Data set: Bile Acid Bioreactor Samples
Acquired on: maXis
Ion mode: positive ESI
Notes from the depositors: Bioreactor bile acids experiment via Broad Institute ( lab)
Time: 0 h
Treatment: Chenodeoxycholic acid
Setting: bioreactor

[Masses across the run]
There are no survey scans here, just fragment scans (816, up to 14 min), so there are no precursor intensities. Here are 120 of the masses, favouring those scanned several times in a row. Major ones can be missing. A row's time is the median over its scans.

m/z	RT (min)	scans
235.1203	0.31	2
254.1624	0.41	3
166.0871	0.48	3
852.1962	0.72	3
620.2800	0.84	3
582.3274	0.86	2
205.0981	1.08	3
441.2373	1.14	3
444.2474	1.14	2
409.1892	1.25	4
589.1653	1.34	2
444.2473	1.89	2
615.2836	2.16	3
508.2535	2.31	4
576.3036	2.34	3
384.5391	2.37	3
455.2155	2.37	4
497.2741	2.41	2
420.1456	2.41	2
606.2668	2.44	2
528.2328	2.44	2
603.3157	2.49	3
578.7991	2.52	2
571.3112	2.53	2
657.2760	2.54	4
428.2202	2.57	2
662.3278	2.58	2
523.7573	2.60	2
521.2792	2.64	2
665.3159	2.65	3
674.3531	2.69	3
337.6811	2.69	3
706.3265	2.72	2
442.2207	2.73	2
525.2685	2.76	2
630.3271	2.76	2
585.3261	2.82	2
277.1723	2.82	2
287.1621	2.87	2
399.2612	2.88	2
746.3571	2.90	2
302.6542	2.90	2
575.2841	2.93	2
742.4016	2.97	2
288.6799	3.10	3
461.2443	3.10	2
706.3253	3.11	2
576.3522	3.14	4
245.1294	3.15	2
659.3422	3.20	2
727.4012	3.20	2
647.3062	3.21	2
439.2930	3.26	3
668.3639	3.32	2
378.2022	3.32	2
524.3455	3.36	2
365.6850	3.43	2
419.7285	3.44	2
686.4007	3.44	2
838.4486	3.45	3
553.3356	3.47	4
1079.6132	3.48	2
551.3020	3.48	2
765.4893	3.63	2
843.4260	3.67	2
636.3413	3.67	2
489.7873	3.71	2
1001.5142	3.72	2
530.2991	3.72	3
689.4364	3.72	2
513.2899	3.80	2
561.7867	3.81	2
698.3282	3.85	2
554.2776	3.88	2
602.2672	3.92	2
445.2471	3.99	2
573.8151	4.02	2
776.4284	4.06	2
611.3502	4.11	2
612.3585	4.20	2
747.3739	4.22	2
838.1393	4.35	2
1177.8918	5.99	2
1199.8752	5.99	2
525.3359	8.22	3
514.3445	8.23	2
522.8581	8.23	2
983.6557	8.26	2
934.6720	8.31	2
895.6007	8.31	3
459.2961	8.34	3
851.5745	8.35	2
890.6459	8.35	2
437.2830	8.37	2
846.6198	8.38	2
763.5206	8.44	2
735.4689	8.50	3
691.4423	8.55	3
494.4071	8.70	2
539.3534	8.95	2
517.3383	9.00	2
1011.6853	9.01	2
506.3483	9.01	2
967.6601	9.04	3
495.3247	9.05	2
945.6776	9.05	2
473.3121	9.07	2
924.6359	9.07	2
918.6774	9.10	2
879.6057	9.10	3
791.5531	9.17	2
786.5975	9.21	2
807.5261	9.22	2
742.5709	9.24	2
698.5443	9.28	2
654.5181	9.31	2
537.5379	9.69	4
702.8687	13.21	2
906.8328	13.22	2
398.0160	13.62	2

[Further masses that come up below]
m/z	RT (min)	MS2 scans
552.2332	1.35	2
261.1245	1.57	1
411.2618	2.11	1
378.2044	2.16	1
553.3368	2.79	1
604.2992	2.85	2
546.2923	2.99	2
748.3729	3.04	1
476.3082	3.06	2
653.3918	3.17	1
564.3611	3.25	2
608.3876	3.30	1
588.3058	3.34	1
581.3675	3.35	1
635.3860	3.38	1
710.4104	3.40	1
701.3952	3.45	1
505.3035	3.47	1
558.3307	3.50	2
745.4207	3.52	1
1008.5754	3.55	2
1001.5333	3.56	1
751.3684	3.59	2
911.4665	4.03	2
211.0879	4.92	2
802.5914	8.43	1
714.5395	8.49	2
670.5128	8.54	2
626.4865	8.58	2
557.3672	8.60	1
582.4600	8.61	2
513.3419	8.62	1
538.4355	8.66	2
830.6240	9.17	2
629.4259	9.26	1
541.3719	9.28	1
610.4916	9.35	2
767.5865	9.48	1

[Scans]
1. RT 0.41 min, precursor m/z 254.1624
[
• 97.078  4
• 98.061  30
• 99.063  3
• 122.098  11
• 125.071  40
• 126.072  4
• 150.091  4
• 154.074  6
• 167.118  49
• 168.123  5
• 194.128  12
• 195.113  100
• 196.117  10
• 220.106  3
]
[M+H]+ of C11H19N5O2; a weak lead is Verpacamide A, NC(N)=NCCCC1NC(=O)C2CCCN2C1=O or something close to it. Class: Carboxylic acids and derivatives.
Peak assignments:
98.061 C5H8NO+
122.098 C8H12N+
125.071 C6H9N2O+
167.118 C9H15N2O+ (loss of C2H5N3O)
194.128 C10H16N3O+ (loss of CH4N2O)
195.113 C10H15N2O2+ (loss of CH5N3)

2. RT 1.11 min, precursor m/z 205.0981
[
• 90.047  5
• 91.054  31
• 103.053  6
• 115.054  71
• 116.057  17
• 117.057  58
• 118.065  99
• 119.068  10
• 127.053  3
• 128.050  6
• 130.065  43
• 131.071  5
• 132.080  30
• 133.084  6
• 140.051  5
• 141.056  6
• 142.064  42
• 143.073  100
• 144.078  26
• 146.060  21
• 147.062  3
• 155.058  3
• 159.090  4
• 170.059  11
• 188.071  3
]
C11H12N2O2, seen as [M+H]+. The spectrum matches Tryptophan, NC(Cc1c[nH]c2ccccc12)C(=O)O (MSI level 2). Compound class: Organoheterocyclic compounds > Indoles and derivatives.
Peak assignments:
91.054 C7H7+
103.053 C8H7+
115.054 C9H7+ (loss of C2H6N2O2)
118.065 C8H8N+ (loss of C3H5NO2)
127.053 C10H7+ (loss of CH6N2O2)
128.050 C9H6N+ (loss of C2H7NO2)
130.065 C9H8N+ indolylmethyl (quinolinium)
132.080 C9H10N+ (loss of C2H3NO2)
142.064 C10H8N+ (loss of CH5NO2)
146.060 C9H8NO+ (loss of C2H5NO)
170.059 C11H8NO+ (loss of H2O + NH3)

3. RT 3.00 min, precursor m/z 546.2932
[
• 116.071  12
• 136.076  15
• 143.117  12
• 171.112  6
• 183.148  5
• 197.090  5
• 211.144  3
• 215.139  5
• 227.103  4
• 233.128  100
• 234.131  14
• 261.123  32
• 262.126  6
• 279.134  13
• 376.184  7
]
[M+H]+ of C27H39N5O7; a weak lead is CC(N)C(=O)NC(C(=O)N1CCCC1C(=O)NC(Cc1ccc(O)cc1)C(=O)N1CCCC1C(=O)O)C(C)C or something close to it. Class: Polypeptides.
Peak assignments:
116.071 C5H10NO2+
136.076 C8H10NO+
143.117 C7H15N2O+
171.112 C8H15N2O2+
183.148 C10H19N2O+
215.139 C10H19N2O3+
233.128 C13H17N2O2+
261.123 C14H17N2O3+
279.134 C14H19N2O4+

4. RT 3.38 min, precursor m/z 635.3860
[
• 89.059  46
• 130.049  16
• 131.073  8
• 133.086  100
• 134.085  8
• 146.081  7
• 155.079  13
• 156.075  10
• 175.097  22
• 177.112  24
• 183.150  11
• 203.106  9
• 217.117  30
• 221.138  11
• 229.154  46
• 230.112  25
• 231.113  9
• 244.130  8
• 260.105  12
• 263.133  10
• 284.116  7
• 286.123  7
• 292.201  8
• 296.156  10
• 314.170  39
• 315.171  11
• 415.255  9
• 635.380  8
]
Likely HO-PEG14-OH, OCCOCCOCCOCCOCCOCCOCCOCCOCCOCCOCCOCCOCCOCCO (C28H58O15, [M+H]+).
Possible structures for C28H58O15 [M+H]+ (probability):
HO-PEG14-OH, OCCOCCOCCOCCOCCOCCOCCOCCOCCOCCOCCOCCOCCOCCO, p=0.83
not listed, p=0.17
Peak assignments:
89.059 C4H9O2+
133.086 C6H13O3+
175.097 C8H15O4+
177.112 C8H17O4+
203.106 C13H15O2+
221.138 C10H21O5+
415.255 C18H39O10+
635.380 precursor

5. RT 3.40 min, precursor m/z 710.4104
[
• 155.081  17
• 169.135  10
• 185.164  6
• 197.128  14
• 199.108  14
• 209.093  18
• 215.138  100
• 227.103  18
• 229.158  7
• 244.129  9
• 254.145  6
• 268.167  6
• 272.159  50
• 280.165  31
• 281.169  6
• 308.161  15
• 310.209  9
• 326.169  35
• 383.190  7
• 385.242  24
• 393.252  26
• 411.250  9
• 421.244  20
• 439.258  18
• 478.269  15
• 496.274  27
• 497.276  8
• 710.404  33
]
[M+H]+ of C33H55N7O10; a weak lead is CC(C)CC(NC(=O)C(NC(=O)C1CCCN1C(=O)C(N)CCC(=O)O)C(C)C)C(=O)NCC(=O)N1CCCC1C(=O)NC(C(=O)O)C(C)C or something close to it. Class: Polypeptides.
Peak assignments:
155.081 C7H11N2O2+
169.135 C9H17N2O+
185.164 C10H21N2O+
197.128 C10H17N2O2+
199.108 C9H15N2O3+
209.093 C10H13N2O3+
215.138 C10H19N2O3+
229.158 C16H21O+
254.145 C7H20N5O5+
280.165 C14H22N3O3+
310.209 C11H28N5O5+
710.404 precursor

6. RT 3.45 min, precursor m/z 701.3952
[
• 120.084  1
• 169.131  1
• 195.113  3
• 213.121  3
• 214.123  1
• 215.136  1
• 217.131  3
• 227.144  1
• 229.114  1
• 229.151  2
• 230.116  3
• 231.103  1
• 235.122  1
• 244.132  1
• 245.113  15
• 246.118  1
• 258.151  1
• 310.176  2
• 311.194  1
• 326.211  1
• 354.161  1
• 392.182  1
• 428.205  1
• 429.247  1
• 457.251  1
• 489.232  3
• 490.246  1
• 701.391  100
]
Tentatively HO-PEG15-OH, OCCOCCOCCOCCOCCOCCOCCOCCOCCOCCOCCOCCOCCOCCOCCO (C30H62O16, [M+Na]+). Class: Organooxygen compounds. Another ion of the same compound would help confirm this.
Peak assignments:
227.144 C16H19O+
231.103 C14H15O3+
701.391 precursor

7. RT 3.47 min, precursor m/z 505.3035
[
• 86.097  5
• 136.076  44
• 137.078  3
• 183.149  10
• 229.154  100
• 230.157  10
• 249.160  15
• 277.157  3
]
[M+H]+ of C26H40N4O6; a weak lead is CCC(C)C(NC(=O)C1CCCN1C(=O)C(NC(=O)C(N)Cc1ccc(O)cc1)C(C)CC)C(=O)O or something close to it. Class: Polypeptides.
Possible structures for C26H40N4O6 [M+H]+ (probability):
CCC(C)C(NC(=O)C1CCCN1C(=O)C(NC(=O)C(N)Cc1ccc(O)cc1)C(C)CC)C(=O)O, p=0.38
CCC(C)C(NC(=O)C1CCCN1C(=O)C(CC(C)C)NC(=O)C(N)Cc1ccc(O)cc1)C(=O)O (in silico), p=0.03
CCC(C)C(NC(=O)C(N)Cc1ccc(O)cc1)C(=O)N1CCCC1C(=O)NC(CC(C)C)C(=O)O (in silico), p=0.03
not listed, p=0.56
Peak assignments:
86.097 C5H12N+
136.076 C8H10NO+
183.149 C10H19N2O+
229.154 C11H21N2O3+
249.160 C14H21N2O2+

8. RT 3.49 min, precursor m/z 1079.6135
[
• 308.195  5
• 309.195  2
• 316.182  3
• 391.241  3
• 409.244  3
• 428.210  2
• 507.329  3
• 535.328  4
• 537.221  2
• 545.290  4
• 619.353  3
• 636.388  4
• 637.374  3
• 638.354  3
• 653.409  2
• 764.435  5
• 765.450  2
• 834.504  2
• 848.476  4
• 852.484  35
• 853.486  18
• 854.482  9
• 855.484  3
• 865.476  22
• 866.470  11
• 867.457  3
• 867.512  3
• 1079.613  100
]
[M+H]+ of C49H82N12O15; a weak lead is CCC(C)C(NC(=O)C(N)CC(N)=O)C(=O)N1CCCC1C(=O)N1CCCC1C(=O)NC(CC(C)C)C(=O)NC(C(=O)NC(CCC(N)=O)C(=O)NC(C(=O)N1CCCC1C(=O)NC(C(=O)O)C(C)C)C(C)O)C(C)O or something close to it. Class: Polypeptides.

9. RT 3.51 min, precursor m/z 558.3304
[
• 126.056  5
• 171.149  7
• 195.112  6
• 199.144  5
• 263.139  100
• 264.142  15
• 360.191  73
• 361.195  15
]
Likely CC(C)C(N)C(=O)NC(C(=O)N1CCCC1C(=O)N1CCCC1C(=O)NC(Cc1ccccc1)C(=O)O)C(C)C or a close isomer (C29H43N5O6, [M+H]+). Class: Polypeptides.
Peak assignments:
126.056 C6H8NO2+
171.149 C9H19N2O+
195.112 C10H15N2O2+
199.144 C10H19N2O2+
263.139 C14H19N2O3+

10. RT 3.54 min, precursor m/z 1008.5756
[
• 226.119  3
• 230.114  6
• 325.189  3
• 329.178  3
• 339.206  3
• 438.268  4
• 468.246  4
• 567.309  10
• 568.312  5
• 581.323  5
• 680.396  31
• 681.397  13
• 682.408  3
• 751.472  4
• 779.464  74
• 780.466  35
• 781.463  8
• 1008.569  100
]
[M+H]+ of C46H77N11O14; a weak lead is CCC(C)C(NC(=O)C(CCC(=O)O)NC(=O)C(CC(C)C)NC(=O)C(CCC(N)=O)NC(=O)C1CCCN1C(=O)C(N)C(C)C)C(=O)NC(C(=O)N1CCCC1C(=O)NC(CC(N)=O)C(=O)O)C(C)C or something close to it.
Peak assignments:
226.119 C10H16N3O3+
1008.569 precursor

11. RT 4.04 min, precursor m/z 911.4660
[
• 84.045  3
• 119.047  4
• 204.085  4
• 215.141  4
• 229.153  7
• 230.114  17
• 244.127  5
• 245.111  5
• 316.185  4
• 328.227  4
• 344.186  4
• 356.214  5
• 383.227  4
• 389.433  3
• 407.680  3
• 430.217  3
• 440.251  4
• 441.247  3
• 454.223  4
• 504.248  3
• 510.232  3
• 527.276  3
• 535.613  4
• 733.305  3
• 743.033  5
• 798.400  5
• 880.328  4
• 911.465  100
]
[M+Na]+ of C46H64N8O10; a weak lead is CCC(C)C(NC(=O)C1CCCN1C(=O)CNC(=O)C1CCCN1C(=O)C(Cc1ccccc1)NC(=O)C1CCCN1C(=O)C(Cc1ccc(O)cc1)NC(=O)C(N)C(C)C)C(=O)O or something close to it. Class: Carboxylic acids and derivatives. Another ion of the same compound would help confirm this.
Peak assignments:
84.045 C4H6NO+
911.465 precursor

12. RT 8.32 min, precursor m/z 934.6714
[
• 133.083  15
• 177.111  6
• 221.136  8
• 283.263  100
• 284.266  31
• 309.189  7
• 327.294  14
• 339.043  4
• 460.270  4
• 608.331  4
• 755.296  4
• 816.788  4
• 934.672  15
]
Likely CCCCCCCCCCCCCCCC(=O)OCCOCCOCCOCCOCCOCCOCCOCCOCCOCCOCCOCCOCCOCCOCCO or a close isomer (C46H92O17, [M+NH4]+).
Peak assignments:
177.111 C8H17O4+
221.136 C10H21O5+
283.263 C18H35O2+
934.672 precursor

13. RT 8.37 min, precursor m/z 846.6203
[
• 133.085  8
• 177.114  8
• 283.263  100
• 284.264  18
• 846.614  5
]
Likely CCCCCCCCCCCCCCCC(=O)OCCOCCOCCOCCOCCOCCOCCOCCOCCOCCOCCOCCOCCO or a close isomer (C42H84O15, [M+NH4]+). Class: Fatty Acyls.
Peak assignments:
133.085 C6H13O3+
177.114 C8H17O4+
283.263 C18H35O2+
846.614 precursor

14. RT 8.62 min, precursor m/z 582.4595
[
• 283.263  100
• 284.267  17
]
Likely CCCCCCCCCCCCCCCC(=O)OCCOCCOCCOCCOCCOCCOCCO or a close isomer (C30H60O9, [M+NH4]+). Class: Fatty Acyls.
Peak assignments:
283.263 C18H35O2+

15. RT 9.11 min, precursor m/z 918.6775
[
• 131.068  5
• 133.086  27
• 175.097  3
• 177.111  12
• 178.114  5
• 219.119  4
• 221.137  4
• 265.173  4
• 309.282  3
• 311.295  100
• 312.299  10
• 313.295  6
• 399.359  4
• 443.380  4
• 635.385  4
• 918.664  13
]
[M+NH4]+ of C46H92O16; a weak lead is CCCCCCCCCCCCCCCCCC(=O)OCCOCCOCCOCCOCCOCCOCCOCCOCCOCCOCCOCCOCCOCCO or something close to it.
Peak assignments:
133.086 C6H13O3+
177.111 C8H17O4+
311.295 C20H39O2+
918.664 precursor

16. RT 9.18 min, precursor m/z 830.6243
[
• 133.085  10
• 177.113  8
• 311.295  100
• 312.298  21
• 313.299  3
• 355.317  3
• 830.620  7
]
Likely CCCCCCCCCCCCCCCCCC(=O)OCCOCCOCCOCCOCCOCCOCCOCCOCCOCCOCCOCCO or a close isomer (C42H84O14, [M+NH4]+).
Peak assignments:
133.085 C6H13O3+
177.113 C8H17O4+
311.295 C20H39O2+
830.620 precursor

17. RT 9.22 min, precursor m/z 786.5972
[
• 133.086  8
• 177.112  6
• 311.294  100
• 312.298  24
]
[M+NH4]+ of C40H80O13; a weak lead is CCCCCCCCCCCCCCCCCC(=O)OCCOCCOCCOCCOCCOCCOCCOCCOCCOCCOCCO or something close to it. Class: Fatty Acyls.
Peak assignments:
133.086 C6H13O3+
177.112 C8H17O4+
311.294 C20H39O2+

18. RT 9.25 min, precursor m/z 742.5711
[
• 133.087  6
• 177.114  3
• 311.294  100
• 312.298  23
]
[M+NH4]+ of C38H76O12; a weak lead is CCCCCCCCCCCCCCCCCC(=O)OCCOCCOCCOCCOCCOCCOCCOCCOCCOCCO or something close to it. Class: Fatty Acyls.
Peak assignments:
133.087 C6H13O3+
311.294 C20H39O2+

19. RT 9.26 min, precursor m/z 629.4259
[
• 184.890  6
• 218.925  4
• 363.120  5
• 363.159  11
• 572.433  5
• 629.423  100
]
[M+Na]+ of C32H62O10; a weak lead is polysorbate 60, CCCCCCCCCCCCCCCCCC(=O)OCCOCC(OCCO)C1OCC(OCCO)C1OCCO or something close to it.
Peak assignments:
363.159 C14H28NaO9+
629.423 precursor

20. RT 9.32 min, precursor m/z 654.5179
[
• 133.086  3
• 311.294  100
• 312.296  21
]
Likely CCCCCCCCCCCCCCCCCC(=O)OCCOCCOCCOCCOCCOCCOCCOCCO or a close isomer (C34H68O10, [M+NH4]+). Class: Fatty Acyls.
Peak assignments:
311.294 C20H39O2+

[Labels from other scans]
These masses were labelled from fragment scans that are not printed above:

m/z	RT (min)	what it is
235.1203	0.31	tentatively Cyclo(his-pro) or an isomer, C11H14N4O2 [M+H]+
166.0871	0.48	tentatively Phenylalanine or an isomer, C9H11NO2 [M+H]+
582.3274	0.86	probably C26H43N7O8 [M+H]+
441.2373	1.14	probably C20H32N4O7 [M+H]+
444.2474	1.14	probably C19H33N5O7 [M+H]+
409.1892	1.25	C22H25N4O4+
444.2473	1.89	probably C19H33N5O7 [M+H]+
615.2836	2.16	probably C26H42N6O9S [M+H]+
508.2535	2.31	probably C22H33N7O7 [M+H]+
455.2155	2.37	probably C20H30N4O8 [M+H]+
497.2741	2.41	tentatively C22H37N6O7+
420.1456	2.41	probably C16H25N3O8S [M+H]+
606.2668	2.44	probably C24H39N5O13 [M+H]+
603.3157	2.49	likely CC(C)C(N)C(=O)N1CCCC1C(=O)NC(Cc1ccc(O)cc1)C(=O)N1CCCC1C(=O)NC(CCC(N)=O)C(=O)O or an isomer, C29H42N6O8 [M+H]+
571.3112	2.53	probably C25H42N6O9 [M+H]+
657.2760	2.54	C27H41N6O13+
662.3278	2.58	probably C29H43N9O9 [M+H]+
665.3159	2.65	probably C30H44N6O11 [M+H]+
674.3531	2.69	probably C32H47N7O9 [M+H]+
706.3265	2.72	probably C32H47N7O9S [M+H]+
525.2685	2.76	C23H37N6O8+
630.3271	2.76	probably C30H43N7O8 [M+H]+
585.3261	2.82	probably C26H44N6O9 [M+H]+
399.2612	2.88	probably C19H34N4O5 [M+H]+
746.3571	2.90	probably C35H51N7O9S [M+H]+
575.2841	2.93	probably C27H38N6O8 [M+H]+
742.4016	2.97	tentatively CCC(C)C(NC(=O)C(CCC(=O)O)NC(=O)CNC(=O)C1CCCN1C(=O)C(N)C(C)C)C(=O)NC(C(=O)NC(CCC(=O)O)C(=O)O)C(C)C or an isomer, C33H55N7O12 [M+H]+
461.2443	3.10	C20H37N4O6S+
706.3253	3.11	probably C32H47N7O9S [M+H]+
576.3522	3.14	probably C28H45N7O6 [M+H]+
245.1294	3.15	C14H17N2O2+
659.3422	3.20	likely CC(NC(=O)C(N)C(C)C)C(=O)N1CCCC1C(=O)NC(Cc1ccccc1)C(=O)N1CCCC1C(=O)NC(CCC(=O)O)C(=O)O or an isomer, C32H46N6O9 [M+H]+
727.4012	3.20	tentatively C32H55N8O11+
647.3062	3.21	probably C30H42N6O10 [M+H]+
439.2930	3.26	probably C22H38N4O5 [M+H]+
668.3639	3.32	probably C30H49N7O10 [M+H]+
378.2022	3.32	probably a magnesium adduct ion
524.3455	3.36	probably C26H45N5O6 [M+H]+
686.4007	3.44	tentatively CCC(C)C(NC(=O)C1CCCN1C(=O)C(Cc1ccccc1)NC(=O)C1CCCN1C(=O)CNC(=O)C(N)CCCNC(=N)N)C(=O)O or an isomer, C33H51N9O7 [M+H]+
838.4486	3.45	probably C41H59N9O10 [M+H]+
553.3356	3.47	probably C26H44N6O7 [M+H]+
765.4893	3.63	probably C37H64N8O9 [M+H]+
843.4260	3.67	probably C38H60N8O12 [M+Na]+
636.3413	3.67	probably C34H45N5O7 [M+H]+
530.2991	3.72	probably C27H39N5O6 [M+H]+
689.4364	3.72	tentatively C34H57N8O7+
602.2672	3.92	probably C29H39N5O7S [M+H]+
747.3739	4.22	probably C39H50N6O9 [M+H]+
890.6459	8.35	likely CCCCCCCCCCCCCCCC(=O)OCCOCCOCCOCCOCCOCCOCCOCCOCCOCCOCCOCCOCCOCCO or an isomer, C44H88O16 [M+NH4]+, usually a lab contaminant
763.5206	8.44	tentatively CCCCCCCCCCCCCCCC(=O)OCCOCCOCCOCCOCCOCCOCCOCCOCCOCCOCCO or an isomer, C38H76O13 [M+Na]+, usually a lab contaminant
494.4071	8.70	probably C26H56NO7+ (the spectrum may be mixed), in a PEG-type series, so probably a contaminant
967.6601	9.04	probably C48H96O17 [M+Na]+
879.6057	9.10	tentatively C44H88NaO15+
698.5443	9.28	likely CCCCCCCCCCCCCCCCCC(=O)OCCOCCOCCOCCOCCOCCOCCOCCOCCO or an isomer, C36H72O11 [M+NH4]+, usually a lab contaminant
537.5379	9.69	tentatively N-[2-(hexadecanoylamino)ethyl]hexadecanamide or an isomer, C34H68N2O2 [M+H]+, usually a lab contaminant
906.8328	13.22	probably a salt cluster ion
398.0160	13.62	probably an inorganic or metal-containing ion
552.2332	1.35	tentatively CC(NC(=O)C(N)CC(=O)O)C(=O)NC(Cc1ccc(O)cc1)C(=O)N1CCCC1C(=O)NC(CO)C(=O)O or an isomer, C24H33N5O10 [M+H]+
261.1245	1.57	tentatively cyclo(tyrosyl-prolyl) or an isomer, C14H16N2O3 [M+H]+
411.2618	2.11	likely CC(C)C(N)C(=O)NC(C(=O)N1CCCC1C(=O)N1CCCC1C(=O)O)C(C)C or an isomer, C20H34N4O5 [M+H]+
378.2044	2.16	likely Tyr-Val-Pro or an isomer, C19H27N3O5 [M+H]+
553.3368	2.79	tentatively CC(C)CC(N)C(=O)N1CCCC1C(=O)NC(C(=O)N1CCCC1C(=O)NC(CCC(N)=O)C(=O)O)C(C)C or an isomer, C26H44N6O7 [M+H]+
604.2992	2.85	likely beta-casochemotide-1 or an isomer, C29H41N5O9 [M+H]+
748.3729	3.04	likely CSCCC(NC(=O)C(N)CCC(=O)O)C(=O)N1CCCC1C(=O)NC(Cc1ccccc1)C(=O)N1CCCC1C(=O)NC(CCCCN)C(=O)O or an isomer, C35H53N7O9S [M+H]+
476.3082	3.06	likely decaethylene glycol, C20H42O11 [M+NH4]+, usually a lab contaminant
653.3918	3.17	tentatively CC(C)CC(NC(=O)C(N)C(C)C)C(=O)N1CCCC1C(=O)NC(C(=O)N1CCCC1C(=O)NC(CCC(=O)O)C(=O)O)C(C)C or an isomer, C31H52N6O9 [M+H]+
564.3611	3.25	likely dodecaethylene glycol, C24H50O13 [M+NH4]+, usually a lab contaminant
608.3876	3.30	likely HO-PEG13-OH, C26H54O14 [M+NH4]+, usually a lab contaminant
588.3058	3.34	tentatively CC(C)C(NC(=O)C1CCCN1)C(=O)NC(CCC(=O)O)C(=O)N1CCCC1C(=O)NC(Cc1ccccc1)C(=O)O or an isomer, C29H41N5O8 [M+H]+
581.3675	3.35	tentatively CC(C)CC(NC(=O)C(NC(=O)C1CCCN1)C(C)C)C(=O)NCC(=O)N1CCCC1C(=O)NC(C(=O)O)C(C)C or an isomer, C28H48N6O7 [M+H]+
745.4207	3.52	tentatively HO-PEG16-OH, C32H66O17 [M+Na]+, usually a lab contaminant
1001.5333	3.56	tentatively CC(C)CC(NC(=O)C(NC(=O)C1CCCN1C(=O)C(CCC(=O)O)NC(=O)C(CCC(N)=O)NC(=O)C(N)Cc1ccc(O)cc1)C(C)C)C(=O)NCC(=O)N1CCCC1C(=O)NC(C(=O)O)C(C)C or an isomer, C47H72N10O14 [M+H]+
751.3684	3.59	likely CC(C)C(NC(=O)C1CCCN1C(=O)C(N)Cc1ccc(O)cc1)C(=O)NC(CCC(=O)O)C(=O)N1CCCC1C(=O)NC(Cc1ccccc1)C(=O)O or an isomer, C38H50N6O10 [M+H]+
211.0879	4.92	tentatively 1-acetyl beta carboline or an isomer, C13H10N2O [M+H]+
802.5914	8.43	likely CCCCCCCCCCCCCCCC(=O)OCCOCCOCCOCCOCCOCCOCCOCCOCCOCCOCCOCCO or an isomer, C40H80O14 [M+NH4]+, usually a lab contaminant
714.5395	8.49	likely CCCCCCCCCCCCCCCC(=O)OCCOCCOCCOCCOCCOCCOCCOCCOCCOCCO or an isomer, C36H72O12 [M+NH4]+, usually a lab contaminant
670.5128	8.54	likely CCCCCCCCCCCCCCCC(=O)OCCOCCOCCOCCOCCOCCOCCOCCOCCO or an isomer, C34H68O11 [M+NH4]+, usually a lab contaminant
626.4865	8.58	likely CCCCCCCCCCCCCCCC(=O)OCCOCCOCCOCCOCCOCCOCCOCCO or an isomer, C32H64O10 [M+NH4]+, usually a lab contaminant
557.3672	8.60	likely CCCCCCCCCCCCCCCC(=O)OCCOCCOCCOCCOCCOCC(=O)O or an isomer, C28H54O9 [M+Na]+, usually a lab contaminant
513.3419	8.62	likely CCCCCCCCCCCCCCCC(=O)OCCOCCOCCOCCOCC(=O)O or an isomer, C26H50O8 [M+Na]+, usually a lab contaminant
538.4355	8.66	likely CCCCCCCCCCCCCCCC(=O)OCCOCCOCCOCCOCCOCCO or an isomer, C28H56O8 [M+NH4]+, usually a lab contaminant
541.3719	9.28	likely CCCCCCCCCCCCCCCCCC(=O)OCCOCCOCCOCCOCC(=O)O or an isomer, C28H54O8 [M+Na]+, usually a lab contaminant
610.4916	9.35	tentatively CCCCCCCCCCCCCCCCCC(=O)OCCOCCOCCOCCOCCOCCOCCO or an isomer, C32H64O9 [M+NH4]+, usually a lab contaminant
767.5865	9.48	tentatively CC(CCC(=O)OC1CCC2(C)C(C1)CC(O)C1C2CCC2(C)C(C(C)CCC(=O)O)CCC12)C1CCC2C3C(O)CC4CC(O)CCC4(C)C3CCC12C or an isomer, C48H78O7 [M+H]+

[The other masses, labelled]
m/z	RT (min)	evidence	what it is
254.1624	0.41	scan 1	tentatively Verpacamide A or an isomer, C11H19N5O2 [M+H]+
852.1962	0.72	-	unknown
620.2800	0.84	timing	probably [M+K]+ of the molecule that gives 582.3274 (C26H43N7O8)
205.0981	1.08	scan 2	putatively Tryptophan, C11H12N2O2 [M+H]+
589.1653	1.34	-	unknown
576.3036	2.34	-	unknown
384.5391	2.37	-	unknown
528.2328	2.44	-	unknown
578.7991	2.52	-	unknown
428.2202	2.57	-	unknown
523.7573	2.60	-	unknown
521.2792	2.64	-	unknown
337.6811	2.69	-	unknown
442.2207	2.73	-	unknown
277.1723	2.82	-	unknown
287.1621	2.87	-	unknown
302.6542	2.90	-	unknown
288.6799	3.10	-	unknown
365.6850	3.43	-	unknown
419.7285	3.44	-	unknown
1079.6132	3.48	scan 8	tentatively CCC(C)C(NC(=O)C(N)CC(N)=O)C(=O)N1CCCC1C(=O)N1CCCC1C(=O)NC(CC(C)C)C(=O)NC(C(=O)NC(CCC(N)=O)C(=O)NC(C(=O)N1CCCC1C(=O)NC(C(=O)O)C(C)C)C(C)O)C(C)O or an isomer, C49H82N12O15 [M+H]+
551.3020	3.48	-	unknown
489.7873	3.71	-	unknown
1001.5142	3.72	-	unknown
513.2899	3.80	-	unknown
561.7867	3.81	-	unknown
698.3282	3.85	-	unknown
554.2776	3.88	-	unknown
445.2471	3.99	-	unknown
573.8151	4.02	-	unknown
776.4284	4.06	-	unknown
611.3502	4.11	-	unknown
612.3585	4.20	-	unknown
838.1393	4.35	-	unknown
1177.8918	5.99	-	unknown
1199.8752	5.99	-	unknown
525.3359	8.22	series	probably a PEG-type polymer or detergent, one of a series 44.026 Da apart in neutral mass
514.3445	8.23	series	probably a PEG-type polymer or detergent, one of a series 44.026 Da apart in neutral mass
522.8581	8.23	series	probably a PEG-type polymer or detergent, one of a series 44.026 Da apart in neutral mass
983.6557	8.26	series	probably a PEG-type polymer or detergent, one of a series 44.026 Da apart in neutral mass
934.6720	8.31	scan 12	likely CCCCCCCCCCCCCCCC(=O)OCCOCCOCCOCCOCCOCCOCCOCCOCCOCCOCCOCCOCCOCCOCCO or an isomer, C46H92O17 [M+NH4]+, usually a lab contaminant
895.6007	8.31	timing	probably [M+Na]+ of the molecule that gives 890.6459 (C44H88O16), usually a lab contaminant
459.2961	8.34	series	probably a PEG-type polymer or detergent, one of a series 44.026 Da apart in neutral mass
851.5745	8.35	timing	probably [M+Na]+ of the molecule that gives 846.6198 (C42H84O15), usually a lab contaminant
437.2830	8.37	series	probably a PEG-type polymer or detergent, one of a series 44.026 Da apart in neutral mass
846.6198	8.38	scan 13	likely CCCCCCCCCCCCCCCC(=O)OCCOCCOCCOCCOCCOCCOCCOCCOCCOCCOCCOCCOCCO or an isomer, C42H84O15 [M+NH4]+, usually a lab contaminant
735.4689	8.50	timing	probably [M+K]+ of the molecule that gives 714.5395 (C36H72O12), usually a lab contaminant
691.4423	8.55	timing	probably [M+K]+ of the molecule that gives 670.5128 (C34H68O11), usually a lab contaminant
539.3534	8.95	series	probably a PEG-type polymer or detergent, one of a series 44.026 Da apart in neutral mass
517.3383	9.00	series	probably a PEG-type polymer or detergent, one of a series 44.026 Da apart in neutral mass
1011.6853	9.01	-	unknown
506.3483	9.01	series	probably a PEG-type polymer or detergent, one of a series 44.026 Da apart in neutral mass
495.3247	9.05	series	probably a PEG-type polymer or detergent, one of a series 44.026 Da apart in neutral mass
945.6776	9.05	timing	probably [M+H]+ of the molecule that gives 967.6601 (C48H96O17)
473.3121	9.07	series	probably a PEG-type polymer or detergent, one of a series 44.026 Da apart in neutral mass
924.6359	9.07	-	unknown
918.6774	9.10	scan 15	tentatively CCCCCCCCCCCCCCCCCC(=O)OCCOCCOCCOCCOCCOCCOCCOCCOCCOCCOCCOCCOCCOCCO or an isomer, C46H92O16 [M+NH4]+, usually a lab contaminant
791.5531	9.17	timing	probably [M+Na]+ of the molecule that gives 786.5975 (C40H80O13), usually a lab contaminant
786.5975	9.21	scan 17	tentatively CCCCCCCCCCCCCCCCCC(=O)OCCOCCOCCOCCOCCOCCOCCOCCOCCOCCOCCO or an isomer, C40H80O13 [M+NH4]+, usually a lab contaminant
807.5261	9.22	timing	probably [M+K]+ of the molecule that gives 786.5975 (C40H80O13), usually a lab contaminant
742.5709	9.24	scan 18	tentatively CCCCCCCCCCCCCCCCCC(=O)OCCOCCOCCOCCOCCOCCOCCOCCOCCOCCO or an isomer, C38H76O12 [M+NH4]+, usually a lab contaminant
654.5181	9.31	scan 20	likely CCCCCCCCCCCCCCCCCC(=O)OCCOCCOCCOCCOCCOCCOCCOCCO or an isomer, C34H68O10 [M+NH4]+, usually a lab contaminant
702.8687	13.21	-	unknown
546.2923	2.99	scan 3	tentatively CC(N)C(=O)NC(C(=O)N1CCCC1C(=O)NC(Cc1ccc(O)cc1)C(=O)N1CCCC1C(=O)O)C(C)C or an isomer, C27H39N5O7 [M+H]+
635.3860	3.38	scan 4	likely HO-PEG14-OH, C28H58O15 [M+H]+, usually a lab contaminant
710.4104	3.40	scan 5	tentatively CC(C)CC(NC(=O)C(NC(=O)C1CCCN1C(=O)C(N)CCC(=O)O)C(C)C)C(=O)NCC(=O)N1CCCC1C(=O)NC(C(=O)O)C(C)C or an isomer, C33H55N7O10 [M+H]+
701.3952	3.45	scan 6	tentatively HO-PEG15-OH, C30H62O16 [M+Na]+, usually a lab contaminant
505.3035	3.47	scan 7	tentatively CCC(C)C(NC(=O)C1CCCN1C(=O)C(NC(=O)C(N)Cc1ccc(O)cc1)C(C)CC)C(=O)O or an isomer, C26H40N4O6 [M+H]+
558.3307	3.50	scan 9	likely CC(C)C(N)C(=O)NC(C(=O)N1CCCC1C(=O)N1CCCC1C(=O)NC(Cc1ccccc1)C(=O)O)C(C)C or an isomer, C29H43N5O6 [M+H]+
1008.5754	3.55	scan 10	tentatively CCC(C)C(NC(=O)C(CCC(=O)O)NC(=O)C(CC(C)C)NC(=O)C(CCC(N)=O)NC(=O)C1CCCN1C(=O)C(N)C(C)C)C(=O)NC(C(=O)N1CCCC1C(=O)NC(CC(N)=O)C(=O)O)C(C)C or an isomer, C46H77N11O14 [M+H]+
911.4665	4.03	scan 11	tentatively CCC(C)C(NC(=O)C1CCCN1C(=O)CNC(=O)C1CCCN1C(=O)C(Cc1ccccc1)NC(=O)C1CCCN1C(=O)C(Cc1ccc(O)cc1)NC(=O)C(N)C(C)C)C(=O)O or an isomer, C46H64N8O10 [M+Na]+
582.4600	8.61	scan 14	likely CCCCCCCCCCCCCCCC(=O)OCCOCCOCCOCCOCCOCCOCCO or an isomer, C30H60O9 [M+NH4]+, usually a lab contaminant
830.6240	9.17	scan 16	likely CCCCCCCCCCCCCCCCCC(=O)OCCOCCOCCOCCOCCOCCOCCOCCOCCOCCOCCOCCO or an isomer, C42H84O14 [M+NH4]+, usually a lab contaminant
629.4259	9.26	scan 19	tentatively polysorbate 60 or an isomer, C32H62O10 [M+Na]+, usually a lab contaminant

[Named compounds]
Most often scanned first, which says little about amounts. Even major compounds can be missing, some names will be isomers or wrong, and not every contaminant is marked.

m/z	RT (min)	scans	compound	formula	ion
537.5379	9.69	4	tentatively N-[2-(hexadecanoylamino)ethyl]hexadecanamide or an isomer, usually a lab contaminant	C34H68N2O2	[M+H]+
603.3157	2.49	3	likely CC(C)C(N)C(=O)N1CCCC1C(=O)NC(Cc1ccc(O)cc1)C(=O)N1CCCC1C(=O)NC(CCC(N)=O)C(=O)O or an isomer	C29H42N6O8	[M+H]+
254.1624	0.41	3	tentatively Verpacamide A or an isomer	C11H19N5O2	[M+H]+
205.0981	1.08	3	putatively Tryptophan	C11H12N2O2	[M+H]+
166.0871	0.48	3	tentatively Phenylalanine or an isomer	C9H11NO2	[M+H]+
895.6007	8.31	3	likely CCCCCCCCCCCCCCCC(=O)OCCOCCOCCOCCOCCOCCOCCOCCOCCOCCOCCOCCOCCOCCO or an isomer, usually a lab contaminant	C44H88O16	probably [M+Na]+
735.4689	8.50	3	likely CCCCCCCCCCCCCCCC(=O)OCCOCCOCCOCCOCCOCCOCCOCCOCCOCCO or an isomer, usually a lab contaminant	C36H72O12	probably [M+K]+
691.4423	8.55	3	likely CCCCCCCCCCCCCCCC(=O)OCCOCCOCCOCCOCCOCCOCCOCCOCCO or an isomer, usually a lab contaminant	C34H68O11	probably [M+K]+
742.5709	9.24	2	tentatively CCCCCCCCCCCCCCCCCC(=O)OCCOCCOCCOCCOCCOCCOCCOCCOCCOCCO or an isomer, usually a lab contaminant	C38H76O12	[M+NH4]+
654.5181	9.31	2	likely CCCCCCCCCCCCCCCCCC(=O)OCCOCCOCCOCCOCCOCCOCCOCCO or an isomer, usually a lab contaminant	C34H68O10	[M+NH4]+
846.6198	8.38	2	likely CCCCCCCCCCCCCCCC(=O)OCCOCCOCCOCCOCCOCCOCCOCCOCCOCCOCCOCCOCCO or an isomer, usually a lab contaminant	C42H84O15	[M+NH4]+
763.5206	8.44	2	tentatively CCCCCCCCCCCCCCCC(=O)OCCOCCOCCOCCOCCOCCOCCOCCOCCOCCOCCO or an isomer, usually a lab contaminant	C38H76O13	[M+Na]+
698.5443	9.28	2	likely CCCCCCCCCCCCCCCCCC(=O)OCCOCCOCCOCCOCCOCCOCCOCCOCCO or an isomer, usually a lab contaminant	C36H72O11	[M+NH4]+
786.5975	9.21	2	tentatively CCCCCCCCCCCCCCCCCC(=O)OCCOCCOCCOCCOCCOCCOCCOCCOCCOCCOCCO or an isomer, usually a lab contaminant	C40H80O13	[M+NH4]+
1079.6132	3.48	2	tentatively CCC(C)C(NC(=O)C(N)CC(N)=O)C(=O)N1CCCC1C(=O)N1CCCC1C(=O)NC(CC(C)C)C(=O)NC(C(=O)NC(CCC(N)=O)C(=O)NC(C(=O)N1CCCC1C(=O)NC(C(=O)O)C(C)C)C(C)O)C(C)O or an isomer	C49H82N12O15	[M+H]+
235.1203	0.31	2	tentatively Cyclo(his-pro) or an isomer	C11H14N4O2	[M+H]+
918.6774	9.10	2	tentatively CCCCCCCCCCCCCCCCCC(=O)OCCOCCOCCOCCOCCOCCOCCOCCOCCOCCOCCOCCOCCOCCO or an isomer, usually a lab contaminant	C46H92O16	[M+NH4]+
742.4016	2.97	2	tentatively CCC(C)C(NC(=O)C(CCC(=O)O)NC(=O)CNC(=O)C1CCCN1C(=O)C(N)C(C)C)C(=O)NC(C(=O)NC(CCC(=O)O)C(=O)O)C(C)C or an isomer	C33H55N7O12	[M+H]+
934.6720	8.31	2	likely CCCCCCCCCCCCCCCC(=O)OCCOCCOCCOCCOCCOCCOCCOCCOCCOCCOCCOCCOCCOCCOCCO or an isomer, usually a lab contaminant	C46H92O17	[M+NH4]+
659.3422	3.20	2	likely CC(NC(=O)C(N)C(C)C)C(=O)N1CCCC1C(=O)NC(Cc1ccccc1)C(=O)N1CCCC1C(=O)NC(CCC(=O)O)C(=O)O or an isomer	C32H46N6O9	[M+H]+
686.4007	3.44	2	tentatively CCC(C)C(NC(=O)C1CCCN1C(=O)C(Cc1ccccc1)NC(=O)C1CCCN1C(=O)CNC(=O)C(N)CCCNC(=N)N)C(=O)O or an isomer	C33H51N9O7	[M+H]+
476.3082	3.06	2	likely decaethylene glycol, usually a lab contaminant	C20H42O11	[M+NH4]+
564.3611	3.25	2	likely dodecaethylene glycol, usually a lab contaminant	C24H50O13	[M+NH4]+
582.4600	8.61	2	likely CCCCCCCCCCCCCCCC(=O)OCCOCCOCCOCCOCCOCCOCCO or an isomer, usually a lab contaminant	C30H60O9	[M+NH4]+
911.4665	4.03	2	tentatively CCC(C)C(NC(=O)C1CCCN1C(=O)CNC(=O)C1CCCN1C(=O)C(Cc1ccccc1)NC(=O)C1CCCN1C(=O)C(Cc1ccc(O)cc1)NC(=O)C(N)C(C)C)C(=O)O or an isomer	C46H64N8O10	[M+Na]+
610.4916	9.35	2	tentatively CCCCCCCCCCCCCCCCCC(=O)OCCOCCOCCOCCOCCOCCOCCO or an isomer, usually a lab contaminant	C32H64O9	[M+NH4]+
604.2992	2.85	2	likely beta-casochemotide-1 or an isomer	C29H41N5O9	[M+H]+
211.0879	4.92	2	tentatively 1-acetyl beta carboline or an isomer	C13H10N2O	[M+H]+
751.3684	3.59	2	likely CC(C)C(NC(=O)C1CCCN1C(=O)C(N)Cc1ccc(O)cc1)C(=O)NC(CCC(=O)O)C(=O)N1CCCC1C(=O)NC(Cc1ccccc1)C(=O)O or an isomer	C38H50N6O10	[M+H]+
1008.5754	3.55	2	tentatively CCC(C)C(NC(=O)C(CCC(=O)O)NC(=O)C(CC(C)C)NC(=O)C(CCC(N)=O)NC(=O)C1CCCN1C(=O)C(N)C(C)C)C(=O)NC(C(=O)N1CCCC1C(=O)NC(CC(N)=O)C(=O)O)C(C)C or an isomer	C46H77N11O14	[M+H]+
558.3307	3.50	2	likely CC(C)C(N)C(=O)NC(C(=O)N1CCCC1C(=O)N1CCCC1C(=O)NC(Cc1ccccc1)C(=O)O)C(C)C or an isomer	C29H43N5O6	[M+H]+
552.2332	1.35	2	tentatively CC(NC(=O)C(N)CC(=O)O)C(=O)NC(Cc1ccc(O)cc1)C(=O)N1CCCC1C(=O)NC(CO)C(=O)O or an isomer	C24H33N5O10	[M+H]+
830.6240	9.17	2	likely CCCCCCCCCCCCCCCCCC(=O)OCCOCCOCCOCCOCCOCCOCCOCCOCCOCCOCCOCCO or an isomer, usually a lab contaminant	C42H84O14	[M+NH4]+
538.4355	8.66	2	likely CCCCCCCCCCCCCCCC(=O)OCCOCCOCCOCCOCCOCCO or an isomer, usually a lab contaminant	C28H56O8	[M+NH4]+
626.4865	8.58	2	likely CCCCCCCCCCCCCCCC(=O)OCCOCCOCCOCCOCCOCCOCCOCCO or an isomer, usually a lab contaminant	C32H64O10	[M+NH4]+
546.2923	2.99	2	tentatively CC(N)C(=O)NC(C(=O)N1CCCC1C(=O)NC(Cc1ccc(O)cc1)C(=O)N1CCCC1C(=O)O)C(C)C or an isomer	C27H39N5O7	[M+H]+
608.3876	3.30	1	likely HO-PEG13-OH, usually a lab contaminant	C26H54O14	[M+NH4]+
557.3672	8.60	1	likely CCCCCCCCCCCCCCCC(=O)OCCOCCOCCOCCOCCOCC(=O)O or an isomer, usually a lab contaminant	C28H54O9	[M+Na]+
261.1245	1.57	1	tentatively cyclo(tyrosyl-prolyl) or an isomer	C14H16N2O3	[M+H]+
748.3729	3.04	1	likely CSCCC(NC(=O)C(N)CCC(=O)O)C(=O)N1CCCC1C(=O)NC(Cc1ccccc1)C(=O)N1CCCC1C(=O)NC(CCCCN)C(=O)O or an isomer	C35H53N7O9S	[M+H]+
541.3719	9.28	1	likely CCCCCCCCCCCCCCCCCC(=O)OCCOCCOCCOCCOCC(=O)O or an isomer, usually a lab contaminant	C28H54O8	[M+Na]+
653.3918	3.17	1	tentatively CC(C)CC(NC(=O)C(N)C(C)C)C(=O)N1CCCC1C(=O)NC(C(=O)N1CCCC1C(=O)NC(CCC(=O)O)C(=O)O)C(C)C or an isomer	C31H52N6O9	[M+H]+
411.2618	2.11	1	likely CC(C)C(N)C(=O)NC(C(=O)N1CCCC1C(=O)N1CCCC1C(=O)O)C(C)C or an isomer	C20H34N4O5	[M+H]+
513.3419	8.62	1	likely CCCCCCCCCCCCCCCC(=O)OCCOCCOCCOCCOCC(=O)O or an isomer, usually a lab contaminant	C26H50O8	[M+Na]+
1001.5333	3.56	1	tentatively CC(C)CC(NC(=O)C(NC(=O)C1CCCN1C(=O)C(CCC(=O)O)NC(=O)C(CCC(N)=O)NC(=O)C(N)Cc1ccc(O)cc1)C(C)C)C(=O)NCC(=O)N1CCCC1C(=O)NC(C(=O)O)C(C)C or an isomer	C47H72N10O14	[M+H]+
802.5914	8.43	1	likely CCCCCCCCCCCCCCCC(=O)OCCOCCOCCOCCOCCOCCOCCOCCOCCOCCOCCOCCO or an isomer, usually a lab contaminant	C40H80O14	[M+NH4]+
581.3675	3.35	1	tentatively CC(C)CC(NC(=O)C(NC(=O)C1CCCN1)C(C)C)C(=O)NCC(=O)N1CCCC1C(=O)NC(C(=O)O)C(C)C or an isomer	C28H48N6O7	[M+H]+
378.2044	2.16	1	likely Tyr-Val-Pro or an isomer	C19H27N3O5	[M+H]+
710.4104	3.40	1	tentatively CC(C)CC(NC(=O)C(NC(=O)C1CCCN1C(=O)C(N)CCC(=O)O)C(C)C)C(=O)NCC(=O)N1CCCC1C(=O)NC(C(=O)O)C(C)C or an isomer	C33H55N7O10	[M+H]+
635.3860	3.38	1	likely HO-PEG14-OH, usually a lab contaminant	C28H58O15	[M+H]+
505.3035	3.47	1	tentatively CCC(C)C(NC(=O)C1CCCN1C(=O)C(NC(=O)C(N)Cc1ccc(O)cc1)C(C)CC)C(=O)O or an isomer	C26H40N4O6	[M+H]+
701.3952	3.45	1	tentatively HO-PEG15-OH, usually a lab contaminant	C30H62O16	[M+Na]+
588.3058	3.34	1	tentatively CC(C)C(NC(=O)C1CCCN1)C(=O)NC(CCC(=O)O)C(=O)N1CCCC1C(=O)NC(Cc1ccccc1)C(=O)O or an isomer	C29H41N5O8	[M+H]+
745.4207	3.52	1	tentatively HO-PEG16-OH, usually a lab contaminant	C32H66O17	[M+Na]+
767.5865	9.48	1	tentatively CC(CCC(=O)OC1CCC2(C)C(C1)CC(O)C1C2CCC2(C)C(C(C)CCC(=O)O)CCC12)C1CCC2C3C(O)CC4CC(O)CCC4(C)C3CCC12C or an isomer	C48H78O7	[M+H]+
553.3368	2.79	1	tentatively CC(C)CC(N)C(=O)N1CCCC1C(=O)NC(C(=O)N1CCCC1C(=O)NC(CCC(N)=O)C(=O)O)C(C)C or an isomer	C26H44N6O7	[M+H]+
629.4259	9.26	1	tentatively polysorbate 60 or an isomer, usually a lab contaminant	C32H62O10	[M+Na]+